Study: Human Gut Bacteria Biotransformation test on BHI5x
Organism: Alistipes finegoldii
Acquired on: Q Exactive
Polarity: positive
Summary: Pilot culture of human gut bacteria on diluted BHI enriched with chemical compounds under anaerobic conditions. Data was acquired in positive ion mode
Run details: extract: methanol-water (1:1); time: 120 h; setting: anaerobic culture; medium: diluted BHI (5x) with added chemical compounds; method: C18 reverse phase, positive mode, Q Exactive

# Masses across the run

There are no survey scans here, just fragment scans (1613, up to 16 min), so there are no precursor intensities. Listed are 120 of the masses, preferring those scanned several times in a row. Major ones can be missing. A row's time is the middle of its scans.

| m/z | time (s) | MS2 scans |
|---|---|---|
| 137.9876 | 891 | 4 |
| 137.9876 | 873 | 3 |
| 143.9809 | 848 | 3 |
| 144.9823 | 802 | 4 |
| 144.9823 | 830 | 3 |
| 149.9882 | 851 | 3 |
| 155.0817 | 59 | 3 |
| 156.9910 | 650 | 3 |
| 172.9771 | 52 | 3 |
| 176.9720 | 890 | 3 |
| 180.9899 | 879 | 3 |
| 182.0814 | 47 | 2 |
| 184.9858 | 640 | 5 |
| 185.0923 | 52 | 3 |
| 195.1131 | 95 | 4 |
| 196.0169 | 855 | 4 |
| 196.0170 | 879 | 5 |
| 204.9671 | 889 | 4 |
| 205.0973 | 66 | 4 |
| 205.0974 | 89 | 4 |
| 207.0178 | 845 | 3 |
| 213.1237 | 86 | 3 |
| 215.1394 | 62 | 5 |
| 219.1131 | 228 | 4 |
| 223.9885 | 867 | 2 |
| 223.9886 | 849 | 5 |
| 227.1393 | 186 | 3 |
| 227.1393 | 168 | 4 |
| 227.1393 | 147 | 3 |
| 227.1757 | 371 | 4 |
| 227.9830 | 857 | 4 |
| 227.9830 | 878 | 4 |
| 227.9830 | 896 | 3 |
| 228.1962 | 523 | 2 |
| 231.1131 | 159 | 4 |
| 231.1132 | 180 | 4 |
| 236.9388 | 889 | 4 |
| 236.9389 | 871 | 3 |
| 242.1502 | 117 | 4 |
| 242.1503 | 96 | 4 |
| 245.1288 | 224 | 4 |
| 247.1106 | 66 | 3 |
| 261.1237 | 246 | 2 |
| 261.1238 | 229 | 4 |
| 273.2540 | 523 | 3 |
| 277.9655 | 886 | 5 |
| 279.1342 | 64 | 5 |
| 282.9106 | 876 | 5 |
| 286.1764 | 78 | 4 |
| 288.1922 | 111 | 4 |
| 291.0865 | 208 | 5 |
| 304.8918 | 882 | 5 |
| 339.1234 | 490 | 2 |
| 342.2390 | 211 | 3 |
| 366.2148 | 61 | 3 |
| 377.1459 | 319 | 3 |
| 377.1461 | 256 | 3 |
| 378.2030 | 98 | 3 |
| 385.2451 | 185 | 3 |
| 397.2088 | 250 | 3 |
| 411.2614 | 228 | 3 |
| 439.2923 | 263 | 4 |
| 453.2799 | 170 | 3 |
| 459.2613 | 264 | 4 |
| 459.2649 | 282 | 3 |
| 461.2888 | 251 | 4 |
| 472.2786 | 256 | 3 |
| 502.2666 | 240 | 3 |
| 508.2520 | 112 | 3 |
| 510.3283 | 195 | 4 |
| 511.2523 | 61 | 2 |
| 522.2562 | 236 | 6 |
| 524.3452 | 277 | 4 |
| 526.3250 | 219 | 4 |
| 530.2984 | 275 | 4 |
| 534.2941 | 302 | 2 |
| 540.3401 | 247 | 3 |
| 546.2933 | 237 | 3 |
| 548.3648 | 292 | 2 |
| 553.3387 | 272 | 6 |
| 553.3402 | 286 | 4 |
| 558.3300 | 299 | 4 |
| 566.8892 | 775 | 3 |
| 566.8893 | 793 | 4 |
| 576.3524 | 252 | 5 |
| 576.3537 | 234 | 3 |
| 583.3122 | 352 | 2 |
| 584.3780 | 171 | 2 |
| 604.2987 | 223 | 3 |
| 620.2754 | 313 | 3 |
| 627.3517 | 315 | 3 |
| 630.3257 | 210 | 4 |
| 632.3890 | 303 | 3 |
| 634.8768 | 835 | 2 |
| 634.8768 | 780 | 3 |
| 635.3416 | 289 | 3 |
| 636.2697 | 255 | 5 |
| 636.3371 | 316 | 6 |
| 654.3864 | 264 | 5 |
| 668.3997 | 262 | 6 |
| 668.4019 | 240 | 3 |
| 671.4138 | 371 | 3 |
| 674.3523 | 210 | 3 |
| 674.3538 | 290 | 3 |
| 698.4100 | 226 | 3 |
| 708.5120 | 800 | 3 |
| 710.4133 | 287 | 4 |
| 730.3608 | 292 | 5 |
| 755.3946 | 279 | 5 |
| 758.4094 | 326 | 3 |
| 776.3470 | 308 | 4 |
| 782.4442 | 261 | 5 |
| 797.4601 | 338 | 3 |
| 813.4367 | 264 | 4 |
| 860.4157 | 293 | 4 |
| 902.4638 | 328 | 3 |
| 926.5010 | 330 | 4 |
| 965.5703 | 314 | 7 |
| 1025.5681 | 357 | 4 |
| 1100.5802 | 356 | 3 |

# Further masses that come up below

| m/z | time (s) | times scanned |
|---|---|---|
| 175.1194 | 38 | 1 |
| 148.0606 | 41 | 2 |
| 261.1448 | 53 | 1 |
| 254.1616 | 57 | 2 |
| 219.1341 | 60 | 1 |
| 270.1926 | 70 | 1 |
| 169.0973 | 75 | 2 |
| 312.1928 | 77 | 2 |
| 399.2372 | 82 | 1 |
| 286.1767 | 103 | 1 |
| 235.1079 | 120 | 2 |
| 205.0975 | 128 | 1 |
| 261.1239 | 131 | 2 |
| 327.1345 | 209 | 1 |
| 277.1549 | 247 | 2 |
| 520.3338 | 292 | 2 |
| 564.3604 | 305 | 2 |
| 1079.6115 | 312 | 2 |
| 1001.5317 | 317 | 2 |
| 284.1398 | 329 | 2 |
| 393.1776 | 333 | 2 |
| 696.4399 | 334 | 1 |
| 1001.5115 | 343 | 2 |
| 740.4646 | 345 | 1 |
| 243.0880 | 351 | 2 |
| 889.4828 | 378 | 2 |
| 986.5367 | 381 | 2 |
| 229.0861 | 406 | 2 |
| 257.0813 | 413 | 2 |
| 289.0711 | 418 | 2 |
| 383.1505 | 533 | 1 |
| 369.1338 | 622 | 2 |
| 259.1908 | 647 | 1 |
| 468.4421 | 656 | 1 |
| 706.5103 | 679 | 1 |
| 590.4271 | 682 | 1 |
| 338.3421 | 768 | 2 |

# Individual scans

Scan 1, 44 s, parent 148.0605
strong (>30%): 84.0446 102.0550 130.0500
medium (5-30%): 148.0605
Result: Neutral losses: H2O (water) to 130.0500, CH2O2 (formic acid (or H2O + CO)) to 102.0550. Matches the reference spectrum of glutamic acid. Formula C5H9NO4, ion [M+H]+, structure NC(CCC(=O)O)C(=O)O. Compound class: Organic acids and derivatives > Carboxylic acids and derivatives.

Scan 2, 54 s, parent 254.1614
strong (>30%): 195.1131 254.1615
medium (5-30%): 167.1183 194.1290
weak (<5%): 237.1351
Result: Peaks explained: 237.1351 C11H17N4O2+, 195.1131 C10H15N2O2+, 194.1290 C10H16N3O+, 167.1183 C9H15N2O+. [M+H]+ of C11H19N5O2; a weak lead is Verpacamide A, NC(N)=NCCCC1NC(=O)C2CCCN2C1=O or something close to it. Likely class: Carboxylic acids and derivatives.

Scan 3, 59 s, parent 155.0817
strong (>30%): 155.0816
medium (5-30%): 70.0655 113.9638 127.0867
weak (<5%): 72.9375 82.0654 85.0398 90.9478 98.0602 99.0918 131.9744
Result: Assigned product ions: 127.0867 C6H11N2O+, 99.0918 C5H11N2+, 98.0602 C5H8NO+, 85.0398 C3H5N2O+, 82.0654 C5H8N+, 70.0655 C4H8N+. [M+H]+ of C7H10N2O2: Cyclo-prolylglycine, O=C1NCC(=O)N2CCCC12, or an isomer much like it. Likely class: Carboxylic acids and derivatives.

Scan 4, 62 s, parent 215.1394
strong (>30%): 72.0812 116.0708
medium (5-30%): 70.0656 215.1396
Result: Marker ions: 72.0812 valine immonium, 70.0656 pyrrolinium (proline/pyrrolidine immonium). [M+H]+ of Valylproline (C10H18N2O3); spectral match. CC(C)C(N)C(=O)N1CCCC1C(=O)O. Class: Carboxylic acids and derivatives.

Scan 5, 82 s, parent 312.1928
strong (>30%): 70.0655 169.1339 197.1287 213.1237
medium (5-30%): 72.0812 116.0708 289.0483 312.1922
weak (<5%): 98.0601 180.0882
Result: Characteristic ions: 70.0655 pyrrolinium (proline/pyrrolidine immonium). Neutral formula C15H25N3O4 ([M+H]+); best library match Val-pro-pro, SMILES C1CCN(C(=O)C(N)C(C)C)C1C(=O)N1CCCC1C(=O)O. Belongs to Polypeptides.

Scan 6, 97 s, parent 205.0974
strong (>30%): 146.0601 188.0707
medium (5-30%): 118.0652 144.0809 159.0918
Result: Fragments: 188.0707 C11H10NO2+, 146.0601 C9H8NO+, 144.0809 C10H10N+. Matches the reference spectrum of Tryptophan. Formula C11H12N2O2, ion [M+H]+, structure NC(Cc1c[nH]c2ccccc12)C(=O)O. Alternative with the same formula: O=C(O)CNCc1c[nH]c2ccccc12. (Indoles and derivatives)

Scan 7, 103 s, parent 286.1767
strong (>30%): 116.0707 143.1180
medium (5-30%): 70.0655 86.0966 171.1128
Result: Peaks explained: 143.1180 C7H15N2O+, 116.0707 C5H10NO2+, 86.0966 C5H12N+. [M+H]+ of C13H23N3O4; a weak lead is Ala-Val-Pro, CC(N)C(=O)NC(C(=O)N1CCCC1C(=O)O)C(C)C or something close to it. Likely class: Carboxylic acids and derivatives.

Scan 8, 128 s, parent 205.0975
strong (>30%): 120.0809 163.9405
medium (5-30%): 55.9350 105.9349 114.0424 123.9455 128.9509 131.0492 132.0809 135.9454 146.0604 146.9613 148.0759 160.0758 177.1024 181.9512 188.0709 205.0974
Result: Assigned ions: 188.0709 C11H10NO2+, 177.1024 C10H13N2O+, 132.0809 C9H10N+, 120.0809 C8H10N+. [M+H]+ of C11H12N2O2; a weak lead is O=C1CNC(=O)C(Cc2ccccc2)N1 or something close to it. Likely class: Carboxylic acids and derivatives.

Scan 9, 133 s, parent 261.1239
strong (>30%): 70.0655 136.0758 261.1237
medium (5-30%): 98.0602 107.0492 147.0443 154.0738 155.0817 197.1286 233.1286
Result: Diagnostic: 136.0758 tyrosine immonium, 70.0655 pyrrolinium (proline/pyrrolidine immonium). Neutral formula C14H16N2O3 ([M+H]+); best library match cyclo(tyrosyl-prolyl), SMILES O=C1C(Cc2ccc(O)cc2)N=C(O)C2CCCN12. Class: Organic acids and derivatives / Carboxylic acids and derivatives.

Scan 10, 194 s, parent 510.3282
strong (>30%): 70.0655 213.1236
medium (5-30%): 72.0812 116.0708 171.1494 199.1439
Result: Assigned ions: 213.1236 C10H17N2O3+, 116.0708 C5H10NO2+, 70.0655 C4H8N+. Likely CC(C)C(N)C(=O)NC(C(=O)NC(C(=O)N1CCCC1C(=O)N1CCCC1C(=O)O)C(C)C)C(C)C or a close isomer (C25H43N5O6, [M+H]+). Likely class: Polypeptides.

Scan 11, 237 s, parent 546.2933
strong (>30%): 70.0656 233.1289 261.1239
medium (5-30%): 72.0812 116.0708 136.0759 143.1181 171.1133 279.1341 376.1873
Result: Assigned product ions: 233.1289 C13H17N2O2+, 70.0656 C4H8N+. [M+H]+ of C27H39N5O7; a weak lead is CC(N)C(=O)NC(C(=O)N1CCCC1C(=O)NC(Cc1ccc(O)cc1)C(=O)N1CCCC1C(=O)O)C(C)C or something close to it. Likely class: Polypeptides.

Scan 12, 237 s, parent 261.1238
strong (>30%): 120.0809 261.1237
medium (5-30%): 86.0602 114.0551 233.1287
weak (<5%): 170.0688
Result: Fragment formulas: 120.0809 C8H10N+, 114.0551 C5H8NO2+. Level 3: C14H16N2O3 | [M+H]+ | cyclo(Phe-4-Hyp) or isomer | O=C1NC(Cc2ccccc2)C(=O)N2CC(O)CC12 Alternative with the same formula: cyclo(-L-Phe-D-6-Hyp) (O=C1C(Cc2ccccc2)NC(=O)C2(O)CCCN12). Compound class: Organic acids and derivatives > Carboxylic acids and derivatives.

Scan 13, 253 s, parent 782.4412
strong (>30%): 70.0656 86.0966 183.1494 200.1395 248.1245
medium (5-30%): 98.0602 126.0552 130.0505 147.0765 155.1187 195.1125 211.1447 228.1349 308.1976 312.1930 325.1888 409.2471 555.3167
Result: Fragment formulas: 86.0966 C5H12N+, 70.0656 C4H8N+. [M+H]+ of C35H59N9O11; a weak lead is CCC(C)C(NC(=O)C(N)CC(N)=O)C(=O)N1CCCC1C(=O)N1CCCC1C(=O)NC(CC(C)C)C(=O)NC(C(=O)NC(CCC(N)=O)C(=O)O)C(C)O or something close to it. Likely class: Polypeptides.
Ranked candidates for C35H59N9O11 [M+H]+:
CCC(C)C(NC(=O)C(N)CC(N)=O)C(=O)N1CCCC1C(=O)N1CCCC1C(=O)NC(CC(C)C)C(=O)NC(C(=O)NC(CCC(N)=O)C(=O)O)C(C)O 0.10
none of these 0.90

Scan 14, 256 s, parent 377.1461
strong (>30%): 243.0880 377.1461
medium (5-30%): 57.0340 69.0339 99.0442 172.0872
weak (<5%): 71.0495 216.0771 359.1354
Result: Peaks explained: 243.0880 C12H11N4O2+, 69.0339 C4H5O+. Riboflavin, C17H20N4O6, [M+H]+, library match (level 2). SMILES Cc1cc2nc3c(O)nc(=O)nc-3n(CC(O)C(O)C(O)CO)c2cc1C. Class: Organoheterocyclic compounds > Pteridines and derivatives.

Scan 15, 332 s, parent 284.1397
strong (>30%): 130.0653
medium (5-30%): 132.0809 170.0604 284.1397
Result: Assigned product ions: 170.0604 C11H8NO+, 130.0653 C9H8N+. Neutral formula C16H17N3O2 ([M+H]+); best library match cyclo(L-Trp-L-Pro), SMILES O=C1NC(Cc2c[nH]c3ccccc23)C(=O)N2CCCC12. Class: Carboxylic acids and derivatives.

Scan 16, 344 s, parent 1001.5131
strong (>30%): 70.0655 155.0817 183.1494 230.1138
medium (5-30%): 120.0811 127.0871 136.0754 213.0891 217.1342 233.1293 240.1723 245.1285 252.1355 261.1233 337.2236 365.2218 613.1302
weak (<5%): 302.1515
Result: Fragments: 230.1138 C9H16N3O4+, 183.1494 C10H19N2O+, 155.0817 C7H11N2O2+, 70.0655 C4H8N+. [M+H]+ of C50H68N10O12; a weak lead is CCC(C)C(NC(=O)C1CCCN1C(=O)CNC(=O)C1CCCN1C(=O)C(Cc1ccccc1)NC(=O)C1CCCN1C(=O)C(N)Cc1ccc(O)cc1)C(=O)N1CCCC1C(=O)NC(CC(N)=O)C(=O)O or something close to it.
Ranked candidates for C50H68N10O12 [M+H]+:
CCC(C)C(NC(=O)C1CCCN1C(=O)CNC(=O)C1CCCN1C(=O)C(Cc1ccccc1)NC(=O)C1CCCN1C(=O)C(N)Cc1ccc(O)cc1)C(=O)N1CCCC1C(=O)NC(CC(N)=O)C(=O)O 0.41
none of these 0.59

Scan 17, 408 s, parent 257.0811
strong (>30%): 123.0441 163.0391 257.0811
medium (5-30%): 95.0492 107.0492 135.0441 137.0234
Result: C15H12O4, seen as [M+H]+. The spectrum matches Dihydrodaidzein, O=C1c2ccc(O)cc2OCC1c1ccc(O)cc1 (MSI level 2). Compound class: Phenylpropanoids and polyketides > Isoflavonoids.

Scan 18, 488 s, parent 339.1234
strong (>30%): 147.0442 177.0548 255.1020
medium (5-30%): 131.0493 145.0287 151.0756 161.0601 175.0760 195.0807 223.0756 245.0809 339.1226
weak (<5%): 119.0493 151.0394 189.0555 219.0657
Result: Diagnostic: 177.0548 feruloyl acylium, 147.0442 coumaroyl acylium. [M+H]+ of Demethoxycurcumin (C20H18O5); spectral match. COc1cc(C=CC(=O)CC(=O)C=Cc2ccc(O)cc2)ccc1O. Class: Diarylheptanoids.

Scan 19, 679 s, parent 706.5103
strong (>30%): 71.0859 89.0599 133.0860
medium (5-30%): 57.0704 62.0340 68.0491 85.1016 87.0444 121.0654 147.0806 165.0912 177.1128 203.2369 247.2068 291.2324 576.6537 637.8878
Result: Peaks explained: 291.2324 C19H31O2+, 247.2068 C17H27O+, 85.1016 C6H13+, 71.0859 C5H11+. [M+NH4]+ of C37H68O11; a weak lead is CCCCCCCCCc1ccc(OCCOCCOCCOCCOCCOCCOCCOCCOCCOCCOCC)cc1 or something close to it.
Ranked candidates for C37H68O11 [M+NH4]+:
CCCCCCCCCc1ccc(OCCOCCOCCOCCOCCOCCOCCOCCOCCOCCOCC)cc1 0.23
CCCCCCCCCCCc1ccc(OCCOCCOCCOCCOCCOCCOCCOCCOCCOCCO)cc1 (in silico) 0.04
none of these 0.73

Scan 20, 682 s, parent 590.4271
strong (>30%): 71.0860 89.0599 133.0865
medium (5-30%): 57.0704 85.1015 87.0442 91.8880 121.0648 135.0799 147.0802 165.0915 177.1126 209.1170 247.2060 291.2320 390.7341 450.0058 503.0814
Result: Assigned ions: 247.2060 C17H27O+, 165.0915 C10H13O2+, 71.0860 C5H11+. [M+NH4]+ of C31H56O9; a weak lead is CCCCCCCCCc1ccc(OCCOCCOCCOCCOCCOCCOCCOCCO)cc1 or something close to it. Likely class: Phenol ethers.
Ranked candidates for C31H56O9 [M+NH4]+:
CCCCCCCCCc1ccc(OCCOCCOCCOCCOCCOCCOCCOCCO)cc1 0.42
CCCCCCC(C)(C)c1ccc(OCCOCCOCCOCCOCCOCCOCCOCCO)cc1 0.07
CCC(C)CCC(CC)c1ccc(OCCOCCOCCOCCOCCOCCOCCOCCO)cc1 0.03
none of these 0.48

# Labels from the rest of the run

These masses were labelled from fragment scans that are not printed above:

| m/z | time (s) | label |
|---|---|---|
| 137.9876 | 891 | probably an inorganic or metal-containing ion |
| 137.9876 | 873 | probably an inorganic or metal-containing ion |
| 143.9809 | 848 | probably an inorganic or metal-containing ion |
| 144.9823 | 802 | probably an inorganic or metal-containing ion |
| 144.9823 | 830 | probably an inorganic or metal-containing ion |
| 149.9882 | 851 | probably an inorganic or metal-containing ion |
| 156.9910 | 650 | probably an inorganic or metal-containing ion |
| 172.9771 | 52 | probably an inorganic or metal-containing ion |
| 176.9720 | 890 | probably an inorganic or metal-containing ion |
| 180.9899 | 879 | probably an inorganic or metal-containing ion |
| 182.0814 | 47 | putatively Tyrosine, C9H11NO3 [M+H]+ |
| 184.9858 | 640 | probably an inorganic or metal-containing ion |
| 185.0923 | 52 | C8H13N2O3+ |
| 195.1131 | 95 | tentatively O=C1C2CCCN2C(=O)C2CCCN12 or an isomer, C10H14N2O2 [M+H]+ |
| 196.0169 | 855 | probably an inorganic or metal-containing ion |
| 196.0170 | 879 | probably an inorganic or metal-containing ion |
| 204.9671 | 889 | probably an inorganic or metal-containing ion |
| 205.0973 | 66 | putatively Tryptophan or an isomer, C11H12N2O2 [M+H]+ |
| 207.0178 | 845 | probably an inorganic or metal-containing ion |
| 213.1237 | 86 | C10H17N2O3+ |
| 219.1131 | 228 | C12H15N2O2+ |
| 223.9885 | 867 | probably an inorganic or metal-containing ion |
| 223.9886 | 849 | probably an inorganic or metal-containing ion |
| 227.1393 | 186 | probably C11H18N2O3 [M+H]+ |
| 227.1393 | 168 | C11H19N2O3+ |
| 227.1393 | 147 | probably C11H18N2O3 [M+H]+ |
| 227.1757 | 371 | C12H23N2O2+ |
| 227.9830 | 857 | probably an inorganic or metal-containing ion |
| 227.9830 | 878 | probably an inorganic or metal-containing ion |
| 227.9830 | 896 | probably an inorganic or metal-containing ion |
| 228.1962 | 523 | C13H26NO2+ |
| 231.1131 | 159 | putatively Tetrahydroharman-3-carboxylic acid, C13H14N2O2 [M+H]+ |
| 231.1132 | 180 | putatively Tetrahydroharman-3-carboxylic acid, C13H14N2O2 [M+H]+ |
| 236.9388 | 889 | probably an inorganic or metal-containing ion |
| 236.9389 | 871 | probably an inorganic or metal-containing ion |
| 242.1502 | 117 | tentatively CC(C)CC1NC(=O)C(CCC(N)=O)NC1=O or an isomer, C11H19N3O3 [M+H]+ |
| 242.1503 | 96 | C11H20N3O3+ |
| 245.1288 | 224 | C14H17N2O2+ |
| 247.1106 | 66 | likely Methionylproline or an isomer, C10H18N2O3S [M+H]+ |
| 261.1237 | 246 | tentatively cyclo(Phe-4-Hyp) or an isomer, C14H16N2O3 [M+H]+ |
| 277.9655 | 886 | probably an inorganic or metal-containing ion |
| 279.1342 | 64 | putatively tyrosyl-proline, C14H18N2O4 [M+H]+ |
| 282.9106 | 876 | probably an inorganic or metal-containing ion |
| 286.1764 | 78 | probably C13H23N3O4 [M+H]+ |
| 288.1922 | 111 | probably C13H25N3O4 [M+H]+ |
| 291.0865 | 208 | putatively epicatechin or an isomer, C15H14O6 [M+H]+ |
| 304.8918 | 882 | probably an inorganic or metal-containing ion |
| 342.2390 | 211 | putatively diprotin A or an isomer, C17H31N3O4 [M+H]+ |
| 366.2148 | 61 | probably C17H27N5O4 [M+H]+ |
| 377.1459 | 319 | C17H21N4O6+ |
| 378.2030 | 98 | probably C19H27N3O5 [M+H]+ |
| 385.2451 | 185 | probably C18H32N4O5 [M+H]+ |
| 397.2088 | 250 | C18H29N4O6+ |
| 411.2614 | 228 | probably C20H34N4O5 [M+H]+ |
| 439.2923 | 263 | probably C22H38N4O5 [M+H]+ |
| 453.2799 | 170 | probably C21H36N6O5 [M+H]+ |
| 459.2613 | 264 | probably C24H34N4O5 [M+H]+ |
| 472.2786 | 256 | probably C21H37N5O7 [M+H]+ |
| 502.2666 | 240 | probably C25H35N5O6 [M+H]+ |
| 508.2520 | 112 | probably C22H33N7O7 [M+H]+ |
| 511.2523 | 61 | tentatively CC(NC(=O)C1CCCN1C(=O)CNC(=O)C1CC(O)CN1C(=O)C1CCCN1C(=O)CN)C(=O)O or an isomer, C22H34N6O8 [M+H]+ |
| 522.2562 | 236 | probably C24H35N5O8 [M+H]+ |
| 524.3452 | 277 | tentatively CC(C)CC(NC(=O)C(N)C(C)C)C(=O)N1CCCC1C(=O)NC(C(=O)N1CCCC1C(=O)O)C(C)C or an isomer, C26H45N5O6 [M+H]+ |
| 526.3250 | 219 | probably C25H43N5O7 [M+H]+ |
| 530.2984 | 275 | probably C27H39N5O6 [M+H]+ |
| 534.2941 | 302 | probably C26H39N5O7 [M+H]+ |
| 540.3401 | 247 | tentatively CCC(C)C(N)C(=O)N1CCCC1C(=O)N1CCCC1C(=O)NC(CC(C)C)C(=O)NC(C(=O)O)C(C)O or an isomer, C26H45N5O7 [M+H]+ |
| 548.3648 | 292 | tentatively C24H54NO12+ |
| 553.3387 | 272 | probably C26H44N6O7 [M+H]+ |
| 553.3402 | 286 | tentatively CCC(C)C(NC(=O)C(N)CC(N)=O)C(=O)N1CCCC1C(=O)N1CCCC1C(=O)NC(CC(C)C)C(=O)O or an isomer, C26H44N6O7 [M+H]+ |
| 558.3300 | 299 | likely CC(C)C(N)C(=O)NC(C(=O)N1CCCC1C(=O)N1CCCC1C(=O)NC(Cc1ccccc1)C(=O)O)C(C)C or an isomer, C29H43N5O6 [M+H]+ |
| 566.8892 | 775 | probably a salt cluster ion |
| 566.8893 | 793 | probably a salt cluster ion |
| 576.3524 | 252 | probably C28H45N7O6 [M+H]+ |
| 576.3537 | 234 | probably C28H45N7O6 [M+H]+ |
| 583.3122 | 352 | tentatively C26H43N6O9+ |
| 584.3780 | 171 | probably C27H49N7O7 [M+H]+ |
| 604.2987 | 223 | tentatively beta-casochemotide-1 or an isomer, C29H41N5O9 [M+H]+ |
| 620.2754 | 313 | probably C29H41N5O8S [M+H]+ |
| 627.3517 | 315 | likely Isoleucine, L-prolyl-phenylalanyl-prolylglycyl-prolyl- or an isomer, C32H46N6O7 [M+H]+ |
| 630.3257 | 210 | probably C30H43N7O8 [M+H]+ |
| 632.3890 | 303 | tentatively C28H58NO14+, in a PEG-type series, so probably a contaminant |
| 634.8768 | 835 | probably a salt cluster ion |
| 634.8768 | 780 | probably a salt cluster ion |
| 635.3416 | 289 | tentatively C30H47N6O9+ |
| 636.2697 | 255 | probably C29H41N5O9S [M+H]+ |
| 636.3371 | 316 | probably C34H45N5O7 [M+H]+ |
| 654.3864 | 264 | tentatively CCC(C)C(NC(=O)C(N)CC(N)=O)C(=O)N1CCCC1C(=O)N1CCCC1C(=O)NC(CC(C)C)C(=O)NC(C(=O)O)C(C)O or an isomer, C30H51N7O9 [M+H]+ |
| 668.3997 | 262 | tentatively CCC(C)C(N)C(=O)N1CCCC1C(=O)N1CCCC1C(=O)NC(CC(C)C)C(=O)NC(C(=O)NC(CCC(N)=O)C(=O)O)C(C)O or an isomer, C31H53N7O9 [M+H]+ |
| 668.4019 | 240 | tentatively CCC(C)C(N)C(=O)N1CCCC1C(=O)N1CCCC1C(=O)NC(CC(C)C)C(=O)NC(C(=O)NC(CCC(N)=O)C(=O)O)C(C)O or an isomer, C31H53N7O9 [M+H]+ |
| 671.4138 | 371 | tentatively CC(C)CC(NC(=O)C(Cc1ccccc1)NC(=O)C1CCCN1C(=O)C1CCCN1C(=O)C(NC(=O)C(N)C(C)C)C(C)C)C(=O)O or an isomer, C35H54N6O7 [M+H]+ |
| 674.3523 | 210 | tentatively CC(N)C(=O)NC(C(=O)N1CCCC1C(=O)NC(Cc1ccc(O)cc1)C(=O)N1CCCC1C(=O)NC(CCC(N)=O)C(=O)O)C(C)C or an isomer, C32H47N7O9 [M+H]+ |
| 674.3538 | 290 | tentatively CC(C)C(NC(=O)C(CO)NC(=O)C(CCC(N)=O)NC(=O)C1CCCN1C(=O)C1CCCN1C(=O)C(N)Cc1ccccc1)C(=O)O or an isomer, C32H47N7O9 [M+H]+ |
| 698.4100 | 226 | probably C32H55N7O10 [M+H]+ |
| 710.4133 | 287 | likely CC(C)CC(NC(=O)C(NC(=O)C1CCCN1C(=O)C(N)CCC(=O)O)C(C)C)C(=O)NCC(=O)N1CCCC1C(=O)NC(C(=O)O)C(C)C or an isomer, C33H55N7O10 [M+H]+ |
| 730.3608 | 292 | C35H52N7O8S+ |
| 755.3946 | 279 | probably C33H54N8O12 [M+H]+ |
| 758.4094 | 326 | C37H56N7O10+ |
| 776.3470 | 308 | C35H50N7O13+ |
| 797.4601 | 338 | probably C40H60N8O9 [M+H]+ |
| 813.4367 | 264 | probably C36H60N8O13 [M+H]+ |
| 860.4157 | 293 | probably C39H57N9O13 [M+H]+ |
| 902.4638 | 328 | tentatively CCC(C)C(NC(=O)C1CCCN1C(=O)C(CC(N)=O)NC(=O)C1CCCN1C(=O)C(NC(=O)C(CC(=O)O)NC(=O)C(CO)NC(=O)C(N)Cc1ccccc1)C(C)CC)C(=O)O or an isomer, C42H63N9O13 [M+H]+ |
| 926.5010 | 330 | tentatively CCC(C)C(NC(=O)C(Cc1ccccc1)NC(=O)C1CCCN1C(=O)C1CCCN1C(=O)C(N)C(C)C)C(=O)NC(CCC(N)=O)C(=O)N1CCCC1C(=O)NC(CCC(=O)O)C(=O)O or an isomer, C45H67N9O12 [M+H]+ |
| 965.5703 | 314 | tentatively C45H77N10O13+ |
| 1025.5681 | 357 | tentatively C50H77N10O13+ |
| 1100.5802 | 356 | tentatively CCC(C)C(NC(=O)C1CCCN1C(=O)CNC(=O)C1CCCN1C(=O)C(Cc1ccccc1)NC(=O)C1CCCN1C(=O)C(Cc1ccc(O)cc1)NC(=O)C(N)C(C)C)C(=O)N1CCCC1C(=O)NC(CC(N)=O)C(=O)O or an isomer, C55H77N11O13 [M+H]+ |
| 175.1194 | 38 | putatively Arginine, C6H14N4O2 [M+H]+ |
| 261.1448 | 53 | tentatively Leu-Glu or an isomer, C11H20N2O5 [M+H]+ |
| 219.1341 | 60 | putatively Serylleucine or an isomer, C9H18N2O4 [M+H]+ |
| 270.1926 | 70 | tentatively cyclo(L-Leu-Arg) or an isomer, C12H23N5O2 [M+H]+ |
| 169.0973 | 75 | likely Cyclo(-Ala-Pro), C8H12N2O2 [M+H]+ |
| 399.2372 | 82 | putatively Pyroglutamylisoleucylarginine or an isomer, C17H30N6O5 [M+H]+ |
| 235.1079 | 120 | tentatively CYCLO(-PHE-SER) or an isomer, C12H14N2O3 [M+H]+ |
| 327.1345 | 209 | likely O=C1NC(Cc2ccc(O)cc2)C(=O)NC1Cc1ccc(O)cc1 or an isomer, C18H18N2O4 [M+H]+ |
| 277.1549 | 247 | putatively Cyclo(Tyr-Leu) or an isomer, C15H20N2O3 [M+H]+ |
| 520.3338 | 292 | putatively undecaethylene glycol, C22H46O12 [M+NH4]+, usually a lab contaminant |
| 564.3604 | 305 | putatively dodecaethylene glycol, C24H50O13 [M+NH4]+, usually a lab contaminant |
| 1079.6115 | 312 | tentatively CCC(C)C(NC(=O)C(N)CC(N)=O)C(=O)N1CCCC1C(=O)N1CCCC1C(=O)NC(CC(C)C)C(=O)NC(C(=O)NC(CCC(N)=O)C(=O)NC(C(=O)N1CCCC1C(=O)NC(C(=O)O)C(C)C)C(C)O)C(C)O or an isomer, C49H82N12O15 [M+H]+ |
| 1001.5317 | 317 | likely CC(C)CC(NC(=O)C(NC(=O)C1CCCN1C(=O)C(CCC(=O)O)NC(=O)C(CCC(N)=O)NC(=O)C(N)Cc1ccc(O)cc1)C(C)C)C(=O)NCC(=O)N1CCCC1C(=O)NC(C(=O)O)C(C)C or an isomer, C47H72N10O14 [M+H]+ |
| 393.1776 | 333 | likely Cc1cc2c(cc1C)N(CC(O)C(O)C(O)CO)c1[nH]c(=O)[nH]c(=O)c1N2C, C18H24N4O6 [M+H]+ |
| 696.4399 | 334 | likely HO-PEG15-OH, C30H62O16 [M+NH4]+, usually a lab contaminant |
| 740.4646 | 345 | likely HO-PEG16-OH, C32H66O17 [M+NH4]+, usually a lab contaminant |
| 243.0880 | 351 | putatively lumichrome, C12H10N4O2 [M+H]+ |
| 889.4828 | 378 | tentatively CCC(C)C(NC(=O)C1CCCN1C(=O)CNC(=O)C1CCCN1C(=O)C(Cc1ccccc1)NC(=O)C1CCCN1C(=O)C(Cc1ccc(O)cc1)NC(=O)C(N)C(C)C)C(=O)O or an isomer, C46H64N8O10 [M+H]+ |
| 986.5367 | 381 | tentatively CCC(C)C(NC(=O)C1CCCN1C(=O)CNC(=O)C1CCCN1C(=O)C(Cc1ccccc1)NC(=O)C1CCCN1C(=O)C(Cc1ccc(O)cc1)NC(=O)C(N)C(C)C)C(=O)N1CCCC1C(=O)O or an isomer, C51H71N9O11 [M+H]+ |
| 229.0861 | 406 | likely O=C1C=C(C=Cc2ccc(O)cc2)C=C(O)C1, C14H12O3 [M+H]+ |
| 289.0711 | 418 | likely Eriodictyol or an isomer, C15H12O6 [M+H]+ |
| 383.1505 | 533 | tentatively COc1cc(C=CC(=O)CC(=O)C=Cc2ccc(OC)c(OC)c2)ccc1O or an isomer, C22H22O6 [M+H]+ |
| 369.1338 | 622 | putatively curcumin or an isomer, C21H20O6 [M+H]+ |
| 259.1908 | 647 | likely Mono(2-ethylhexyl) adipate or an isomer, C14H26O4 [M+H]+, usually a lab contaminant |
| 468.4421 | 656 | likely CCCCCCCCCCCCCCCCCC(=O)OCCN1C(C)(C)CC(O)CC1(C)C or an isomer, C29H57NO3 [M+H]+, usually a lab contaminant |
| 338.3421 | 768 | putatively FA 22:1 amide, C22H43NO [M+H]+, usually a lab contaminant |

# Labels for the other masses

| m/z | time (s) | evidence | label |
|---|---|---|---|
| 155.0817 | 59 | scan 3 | Cyclo-prolylglycine or an isomer, C7H10N2O2 [M+H]+ |
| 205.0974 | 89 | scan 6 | putatively Tryptophan or an isomer, C11H12N2O2 [M+H]+ |
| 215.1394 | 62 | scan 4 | putatively Valylproline, C10H18N2O3 [M+H]+ |
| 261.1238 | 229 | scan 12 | tentatively cyclo(Phe-4-Hyp) or an isomer, C14H16N2O3 [M+H]+ |
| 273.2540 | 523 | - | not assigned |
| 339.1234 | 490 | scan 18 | putatively Demethoxycurcumin, C20H18O5 [M+H]+ |
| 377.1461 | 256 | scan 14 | putatively Riboflavin, C17H20N4O6 [M+H]+ |
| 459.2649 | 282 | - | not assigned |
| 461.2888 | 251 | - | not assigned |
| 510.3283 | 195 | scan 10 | likely CC(C)C(N)C(=O)NC(C(=O)NC(C(=O)N1CCCC1C(=O)N1CCCC1C(=O)O)C(C)C)C(C)C or an isomer, C25H43N5O6 [M+H]+ |
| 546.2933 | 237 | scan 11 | tentatively CC(N)C(=O)NC(C(=O)N1CCCC1C(=O)NC(Cc1ccc(O)cc1)C(=O)N1CCCC1C(=O)O)C(C)C or an isomer, C27H39N5O7 [M+H]+ |
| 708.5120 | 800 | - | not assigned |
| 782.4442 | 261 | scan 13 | tentatively CCC(C)C(NC(=O)C(N)CC(N)=O)C(=O)N1CCCC1C(=O)N1CCCC1C(=O)NC(CC(C)C)C(=O)NC(C(=O)NC(CCC(N)=O)C(=O)O)C(C)O or an isomer, C35H59N9O11 [M+H]+ |
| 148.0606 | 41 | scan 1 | putatively glutamic acid, C5H9NO4 [M+H]+ |
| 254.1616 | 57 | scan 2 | tentatively Verpacamide A or an isomer, C11H19N5O2 [M+H]+ |
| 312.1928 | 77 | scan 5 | putatively Val-pro-pro, C15H25N3O4 [M+H]+ |
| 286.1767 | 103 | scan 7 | tentatively Ala-Val-Pro or an isomer, C13H23N3O4 [M+H]+ |
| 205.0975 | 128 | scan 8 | tentatively O=C1CNC(=O)C(Cc2ccccc2)N1 or an isomer, C11H12N2O2 [M+H]+ |
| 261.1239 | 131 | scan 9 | putatively cyclo(tyrosyl-prolyl), C14H16N2O3 [M+H]+ |
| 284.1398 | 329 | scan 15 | putatively cyclo(L-Trp-L-Pro), C16H17N3O2 [M+H]+ |
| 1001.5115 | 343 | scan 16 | tentatively CCC(C)C(NC(=O)C1CCCN1C(=O)CNC(=O)C1CCCN1C(=O)C(Cc1ccccc1)NC(=O)C1CCCN1C(=O)C(N)Cc1ccc(O)cc1)C(=O)N1CCCC1C(=O)NC(CC(N)=O)C(=O)O or an isomer, C50H68N10O12 [M+H]+ |
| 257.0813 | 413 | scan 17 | putatively Dihydrodaidzein, C15H12O4 [M+H]+ |
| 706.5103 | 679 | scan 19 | tentatively CCCCCCCCCc1ccc(OCCOCCOCCOCCOCCOCCOCCOCCOCCOCCOCC)cc1 or an isomer, C37H68O11 [M+NH4]+, usually a lab contaminant |
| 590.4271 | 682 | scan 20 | tentatively CCCCCCCCCc1ccc(OCCOCCOCCOCCOCCOCCOCCOCCO)cc1 or an isomer, C31H56O9 [M+NH4]+, usually a lab contaminant |

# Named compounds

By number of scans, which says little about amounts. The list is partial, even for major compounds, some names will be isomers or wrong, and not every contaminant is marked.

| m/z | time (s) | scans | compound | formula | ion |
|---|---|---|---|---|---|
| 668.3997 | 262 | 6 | tentatively CCC(C)C(N)C(=O)N1CCCC1C(=O)N1CCCC1C(=O)NC(CC(C)C)C(=O)NC(C(=O)NC(CCC(N)=O)C(=O)O)C(C)O or an isomer | C31H53N7O9 | [M+H]+ |
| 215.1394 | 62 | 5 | putatively Valylproline | C10H18N2O3 | [M+H]+ |
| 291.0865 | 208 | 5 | putatively epicatechin or an isomer | C15H14O6 | [M+H]+ |
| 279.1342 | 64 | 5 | putatively tyrosyl-proline | C14H18N2O4 | [M+H]+ |
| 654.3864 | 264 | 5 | tentatively CCC(C)C(NC(=O)C(N)CC(N)=O)C(=O)N1CCCC1C(=O)N1CCCC1C(=O)NC(CC(C)C)C(=O)NC(C(=O)O)C(C)O or an isomer | C30H51N7O9 | [M+H]+ |
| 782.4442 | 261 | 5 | tentatively CCC(C)C(NC(=O)C(N)CC(N)=O)C(=O)N1CCCC1C(=O)N1CCCC1C(=O)NC(CC(C)C)C(=O)NC(C(=O)NC(CCC(N)=O)C(=O)O)C(C)O or an isomer | C35H59N9O11 | [M+H]+ |
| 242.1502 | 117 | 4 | tentatively CC(C)CC1NC(=O)C(CCC(N)=O)NC1=O or an isomer | C11H19N3O3 | [M+H]+ |
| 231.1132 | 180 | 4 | putatively Tetrahydroharman-3-carboxylic acid | C13H14N2O2 | [M+H]+ |
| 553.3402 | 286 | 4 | tentatively CCC(C)C(NC(=O)C(N)CC(N)=O)C(=O)N1CCCC1C(=O)N1CCCC1C(=O)NC(CC(C)C)C(=O)O or an isomer | C26H44N6O7 | [M+H]+ |
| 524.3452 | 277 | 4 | tentatively CC(C)CC(NC(=O)C(N)C(C)C)C(=O)N1CCCC1C(=O)NC(C(=O)N1CCCC1C(=O)O)C(C)C or an isomer | C26H45N5O6 | [M+H]+ |
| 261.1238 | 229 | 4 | tentatively cyclo(Phe-4-Hyp) or an isomer | C14H16N2O3 | [M+H]+ |
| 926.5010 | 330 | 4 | tentatively CCC(C)C(NC(=O)C(Cc1ccccc1)NC(=O)C1CCCN1C(=O)C1CCCN1C(=O)C(N)C(C)C)C(=O)NC(CCC(N)=O)C(=O)N1CCCC1C(=O)NC(CCC(=O)O)C(=O)O or an isomer | C45H67N9O12 | [M+H]+ |
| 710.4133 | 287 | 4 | likely CC(C)CC(NC(=O)C(NC(=O)C1CCCN1C(=O)C(N)CCC(=O)O)C(C)C)C(=O)NCC(=O)N1CCCC1C(=O)NC(C(=O)O)C(C)C or an isomer | C33H55N7O10 | [M+H]+ |
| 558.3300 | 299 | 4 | likely CC(C)C(N)C(=O)NC(C(=O)N1CCCC1C(=O)N1CCCC1C(=O)NC(Cc1ccccc1)C(=O)O)C(C)C or an isomer | C29H43N5O6 | [M+H]+ |
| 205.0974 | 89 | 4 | putatively Tryptophan or an isomer | C11H12N2O2 | [M+H]+ |
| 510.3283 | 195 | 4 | likely CC(C)C(N)C(=O)NC(C(=O)NC(C(=O)N1CCCC1C(=O)N1CCCC1C(=O)O)C(C)C)C(C)C or an isomer | C25H43N5O6 | [M+H]+ |
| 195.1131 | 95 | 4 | tentatively O=C1C2CCCN2C(=O)C2CCCN12 or an isomer | C10H14N2O2 | [M+H]+ |
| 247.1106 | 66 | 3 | likely Methionylproline or an isomer | C10H18N2O3S | [M+H]+ |
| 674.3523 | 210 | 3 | tentatively CC(N)C(=O)NC(C(=O)N1CCCC1C(=O)NC(Cc1ccc(O)cc1)C(=O)N1CCCC1C(=O)NC(CCC(N)=O)C(=O)O)C(C)C or an isomer | C32H47N7O9 | [M+H]+ |
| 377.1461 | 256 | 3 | putatively Riboflavin | C17H20N4O6 | [M+H]+ |
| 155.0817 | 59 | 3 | Cyclo-prolylglycine or an isomer | C7H10N2O2 | [M+H]+ |
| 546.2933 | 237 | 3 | tentatively CC(N)C(=O)NC(C(=O)N1CCCC1C(=O)NC(Cc1ccc(O)cc1)C(=O)N1CCCC1C(=O)O)C(C)C or an isomer | C27H39N5O7 | [M+H]+ |
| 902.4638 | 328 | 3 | tentatively CCC(C)C(NC(=O)C1CCCN1C(=O)C(CC(N)=O)NC(=O)C1CCCN1C(=O)C(NC(=O)C(CC(=O)O)NC(=O)C(CO)NC(=O)C(N)Cc1ccccc1)C(C)CC)C(=O)O or an isomer | C42H63N9O13 | [M+H]+ |
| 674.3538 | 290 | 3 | tentatively CC(C)C(NC(=O)C(CO)NC(=O)C(CCC(N)=O)NC(=O)C1CCCN1C(=O)C1CCCN1C(=O)C(N)Cc1ccccc1)C(=O)O or an isomer | C32H47N7O9 | [M+H]+ |
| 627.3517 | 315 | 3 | likely Isoleucine, L-prolyl-phenylalanyl-prolylglycyl-prolyl- or an isomer | C32H46N6O7 | [M+H]+ |
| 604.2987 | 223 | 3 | tentatively beta-casochemotide-1 or an isomer | C29H41N5O9 | [M+H]+ |
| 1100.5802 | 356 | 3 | tentatively CCC(C)C(NC(=O)C1CCCN1C(=O)CNC(=O)C1CCCN1C(=O)C(Cc1ccccc1)NC(=O)C1CCCN1C(=O)C(Cc1ccc(O)cc1)NC(=O)C(N)C(C)C)C(=O)N1CCCC1C(=O)NC(CC(N)=O)C(=O)O or an isomer | C55H77N11O13 | [M+H]+ |
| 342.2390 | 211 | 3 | putatively diprotin A or an isomer | C17H31N3O4 | [M+H]+ |
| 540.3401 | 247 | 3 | tentatively CCC(C)C(N)C(=O)N1CCCC1C(=O)N1CCCC1C(=O)NC(CC(C)C)C(=O)NC(C(=O)O)C(C)O or an isomer | C26H45N5O7 | [M+H]+ |
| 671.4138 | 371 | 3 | tentatively CC(C)CC(NC(=O)C(Cc1ccccc1)NC(=O)C1CCCN1C(=O)C1CCCN1C(=O)C(NC(=O)C(N)C(C)C)C(C)C)C(=O)O or an isomer | C35H54N6O7 | [M+H]+ |
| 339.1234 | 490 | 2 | putatively Demethoxycurcumin | C20H18O5 | [M+H]+ |
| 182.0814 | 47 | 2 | putatively Tyrosine | C9H11NO3 | [M+H]+ |
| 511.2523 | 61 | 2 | tentatively CC(NC(=O)C1CCCN1C(=O)CNC(=O)C1CC(O)CN1C(=O)C1CCCN1C(=O)CN)C(=O)O or an isomer | C22H34N6O8 | [M+H]+ |
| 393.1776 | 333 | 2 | likely Cc1cc2c(cc1C)N(CC(O)C(O)C(O)CO)c1[nH]c(=O)[nH]c(=O)c1N2C | C18H24N4O6 | [M+H]+ |
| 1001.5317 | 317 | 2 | likely CC(C)CC(NC(=O)C(NC(=O)C1CCCN1C(=O)C(CCC(=O)O)NC(=O)C(CCC(N)=O)NC(=O)C(N)Cc1ccc(O)cc1)C(C)C)C(=O)NCC(=O)N1CCCC1C(=O)NC(C(=O)O)C(C)C or an isomer | C47H72N10O14 | [M+H]+ |
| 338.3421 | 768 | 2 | putatively FA 22:1 amide, usually a lab contaminant | C22H43NO | [M+H]+ |
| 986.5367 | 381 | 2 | tentatively CCC(C)C(NC(=O)C1CCCN1C(=O)CNC(=O)C1CCCN1C(=O)C(Cc1ccccc1)NC(=O)C1CCCN1C(=O)C(Cc1ccc(O)cc1)NC(=O)C(N)C(C)C)C(=O)N1CCCC1C(=O)O or an isomer | C51H71N9O11 | [M+H]+ |
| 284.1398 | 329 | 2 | putatively cyclo(L-Trp-L-Pro) | C16H17N3O2 | [M+H]+ |
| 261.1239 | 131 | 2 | putatively cyclo(tyrosyl-prolyl) | C14H16N2O3 | [M+H]+ |
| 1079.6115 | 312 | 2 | tentatively CCC(C)C(NC(=O)C(N)CC(N)=O)C(=O)N1CCCC1C(=O)N1CCCC1C(=O)NC(CC(C)C)C(=O)NC(C(=O)NC(CCC(N)=O)C(=O)NC(C(=O)N1CCCC1C(=O)NC(C(=O)O)C(C)C)C(C)O)C(C)O or an isomer | C49H82N12O15 | [M+H]+ |
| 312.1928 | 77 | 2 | putatively Val-pro-pro | C15H25N3O4 | [M+H]+ |
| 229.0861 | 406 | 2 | likely O=C1C=C(C=Cc2ccc(O)cc2)C=C(O)C1 | C14H12O3 | [M+H]+ |
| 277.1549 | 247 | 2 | putatively Cyclo(Tyr-Leu) or an isomer | C15H20N2O3 | [M+H]+ |
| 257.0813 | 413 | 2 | putatively Dihydrodaidzein | C15H12O4 | [M+H]+ |
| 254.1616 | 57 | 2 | tentatively Verpacamide A or an isomer | C11H19N5O2 | [M+H]+ |
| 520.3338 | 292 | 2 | putatively undecaethylene glycol, usually a lab contaminant | C22H46O12 | [M+NH4]+ |
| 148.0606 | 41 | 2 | putatively glutamic acid | C5H9NO4 | [M+H]+ |
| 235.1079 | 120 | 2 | tentatively CYCLO(-PHE-SER) or an isomer | C12H14N2O3 | [M+H]+ |
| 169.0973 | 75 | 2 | likely Cyclo(-Ala-Pro) | C8H12N2O2 | [M+H]+ |
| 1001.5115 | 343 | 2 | tentatively CCC(C)C(NC(=O)C1CCCN1C(=O)CNC(=O)C1CCCN1C(=O)C(Cc1ccccc1)NC(=O)C1CCCN1C(=O)C(N)Cc1ccc(O)cc1)C(=O)N1CCCC1C(=O)NC(CC(N)=O)C(=O)O or an isomer | C50H68N10O12 | [M+H]+ |
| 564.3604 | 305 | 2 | putatively dodecaethylene glycol, usually a lab contaminant | C24H50O13 | [M+NH4]+ |
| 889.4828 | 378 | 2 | tentatively CCC(C)C(NC(=O)C1CCCN1C(=O)CNC(=O)C1CCCN1C(=O)C(Cc1ccccc1)NC(=O)C1CCCN1C(=O)C(Cc1ccc(O)cc1)NC(=O)C(N)C(C)C)C(=O)O or an isomer | C46H64N8O10 | [M+H]+ |
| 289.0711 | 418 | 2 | likely Eriodictyol or an isomer | C15H12O6 | [M+H]+ |
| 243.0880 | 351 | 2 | putatively lumichrome | C12H10N4O2 | [M+H]+ |
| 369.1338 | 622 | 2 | putatively curcumin or an isomer | C21H20O6 | [M+H]+ |
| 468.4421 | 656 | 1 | likely CCCCCCCCCCCCCCCCCC(=O)OCCN1C(C)(C)CC(O)CC1(C)C or an isomer, usually a lab contaminant | C29H57NO3 | [M+H]+ |
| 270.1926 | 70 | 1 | tentatively cyclo(L-Leu-Arg) or an isomer | C12H23N5O2 | [M+H]+ |
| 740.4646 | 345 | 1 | likely HO-PEG16-OH, usually a lab contaminant | C32H66O17 | [M+NH4]+ |
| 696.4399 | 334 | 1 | likely HO-PEG15-OH, usually a lab contaminant | C30H62O16 | [M+NH4]+ |
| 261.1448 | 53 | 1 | tentatively Leu-Glu or an isomer | C11H20N2O5 | [M+H]+ |
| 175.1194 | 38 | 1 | putatively Arginine | C6H14N4O2 | [M+H]+ |
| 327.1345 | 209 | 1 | likely O=C1NC(Cc2ccc(O)cc2)C(=O)NC1Cc1ccc(O)cc1 or an isomer | C18H18N2O4 | [M+H]+ |
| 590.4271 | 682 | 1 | tentatively CCCCCCCCCc1ccc(OCCOCCOCCOCCOCCOCCOCCOCCO)cc1 or an isomer, usually a lab contaminant | C31H56O9 | [M+NH4]+ |
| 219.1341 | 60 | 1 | putatively Serylleucine or an isomer | C9H18N2O4 | [M+H]+ |
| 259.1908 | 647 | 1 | likely Mono(2-ethylhexyl) adipate or an isomer, usually a lab contaminant | C14H26O4 | [M+H]+ |
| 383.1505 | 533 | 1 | tentatively COc1cc(C=CC(=O)CC(=O)C=Cc2ccc(OC)c(OC)c2)ccc1O or an isomer | C22H22O6 | [M+H]+ |
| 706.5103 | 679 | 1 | tentatively CCCCCCCCCc1ccc(OCCOCCOCCOCCOCCOCCOCCOCCOCCOCCOCC)cc1 or an isomer, usually a lab contaminant | C37H68O11 | [M+NH4]+ |
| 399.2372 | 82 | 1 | putatively Pyroglutamylisoleucylarginine or an isomer | C17H30N6O5 | [M+H]+ |
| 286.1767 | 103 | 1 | tentatively Ala-Val-Pro or an isomer | C13H23N3O4 | [M+H]+ |
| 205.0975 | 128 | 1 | tentatively O=C1CNC(=O)C(Cc2ccccc2)N1 or an isomer | C11H12N2O2 | [M+H]+ |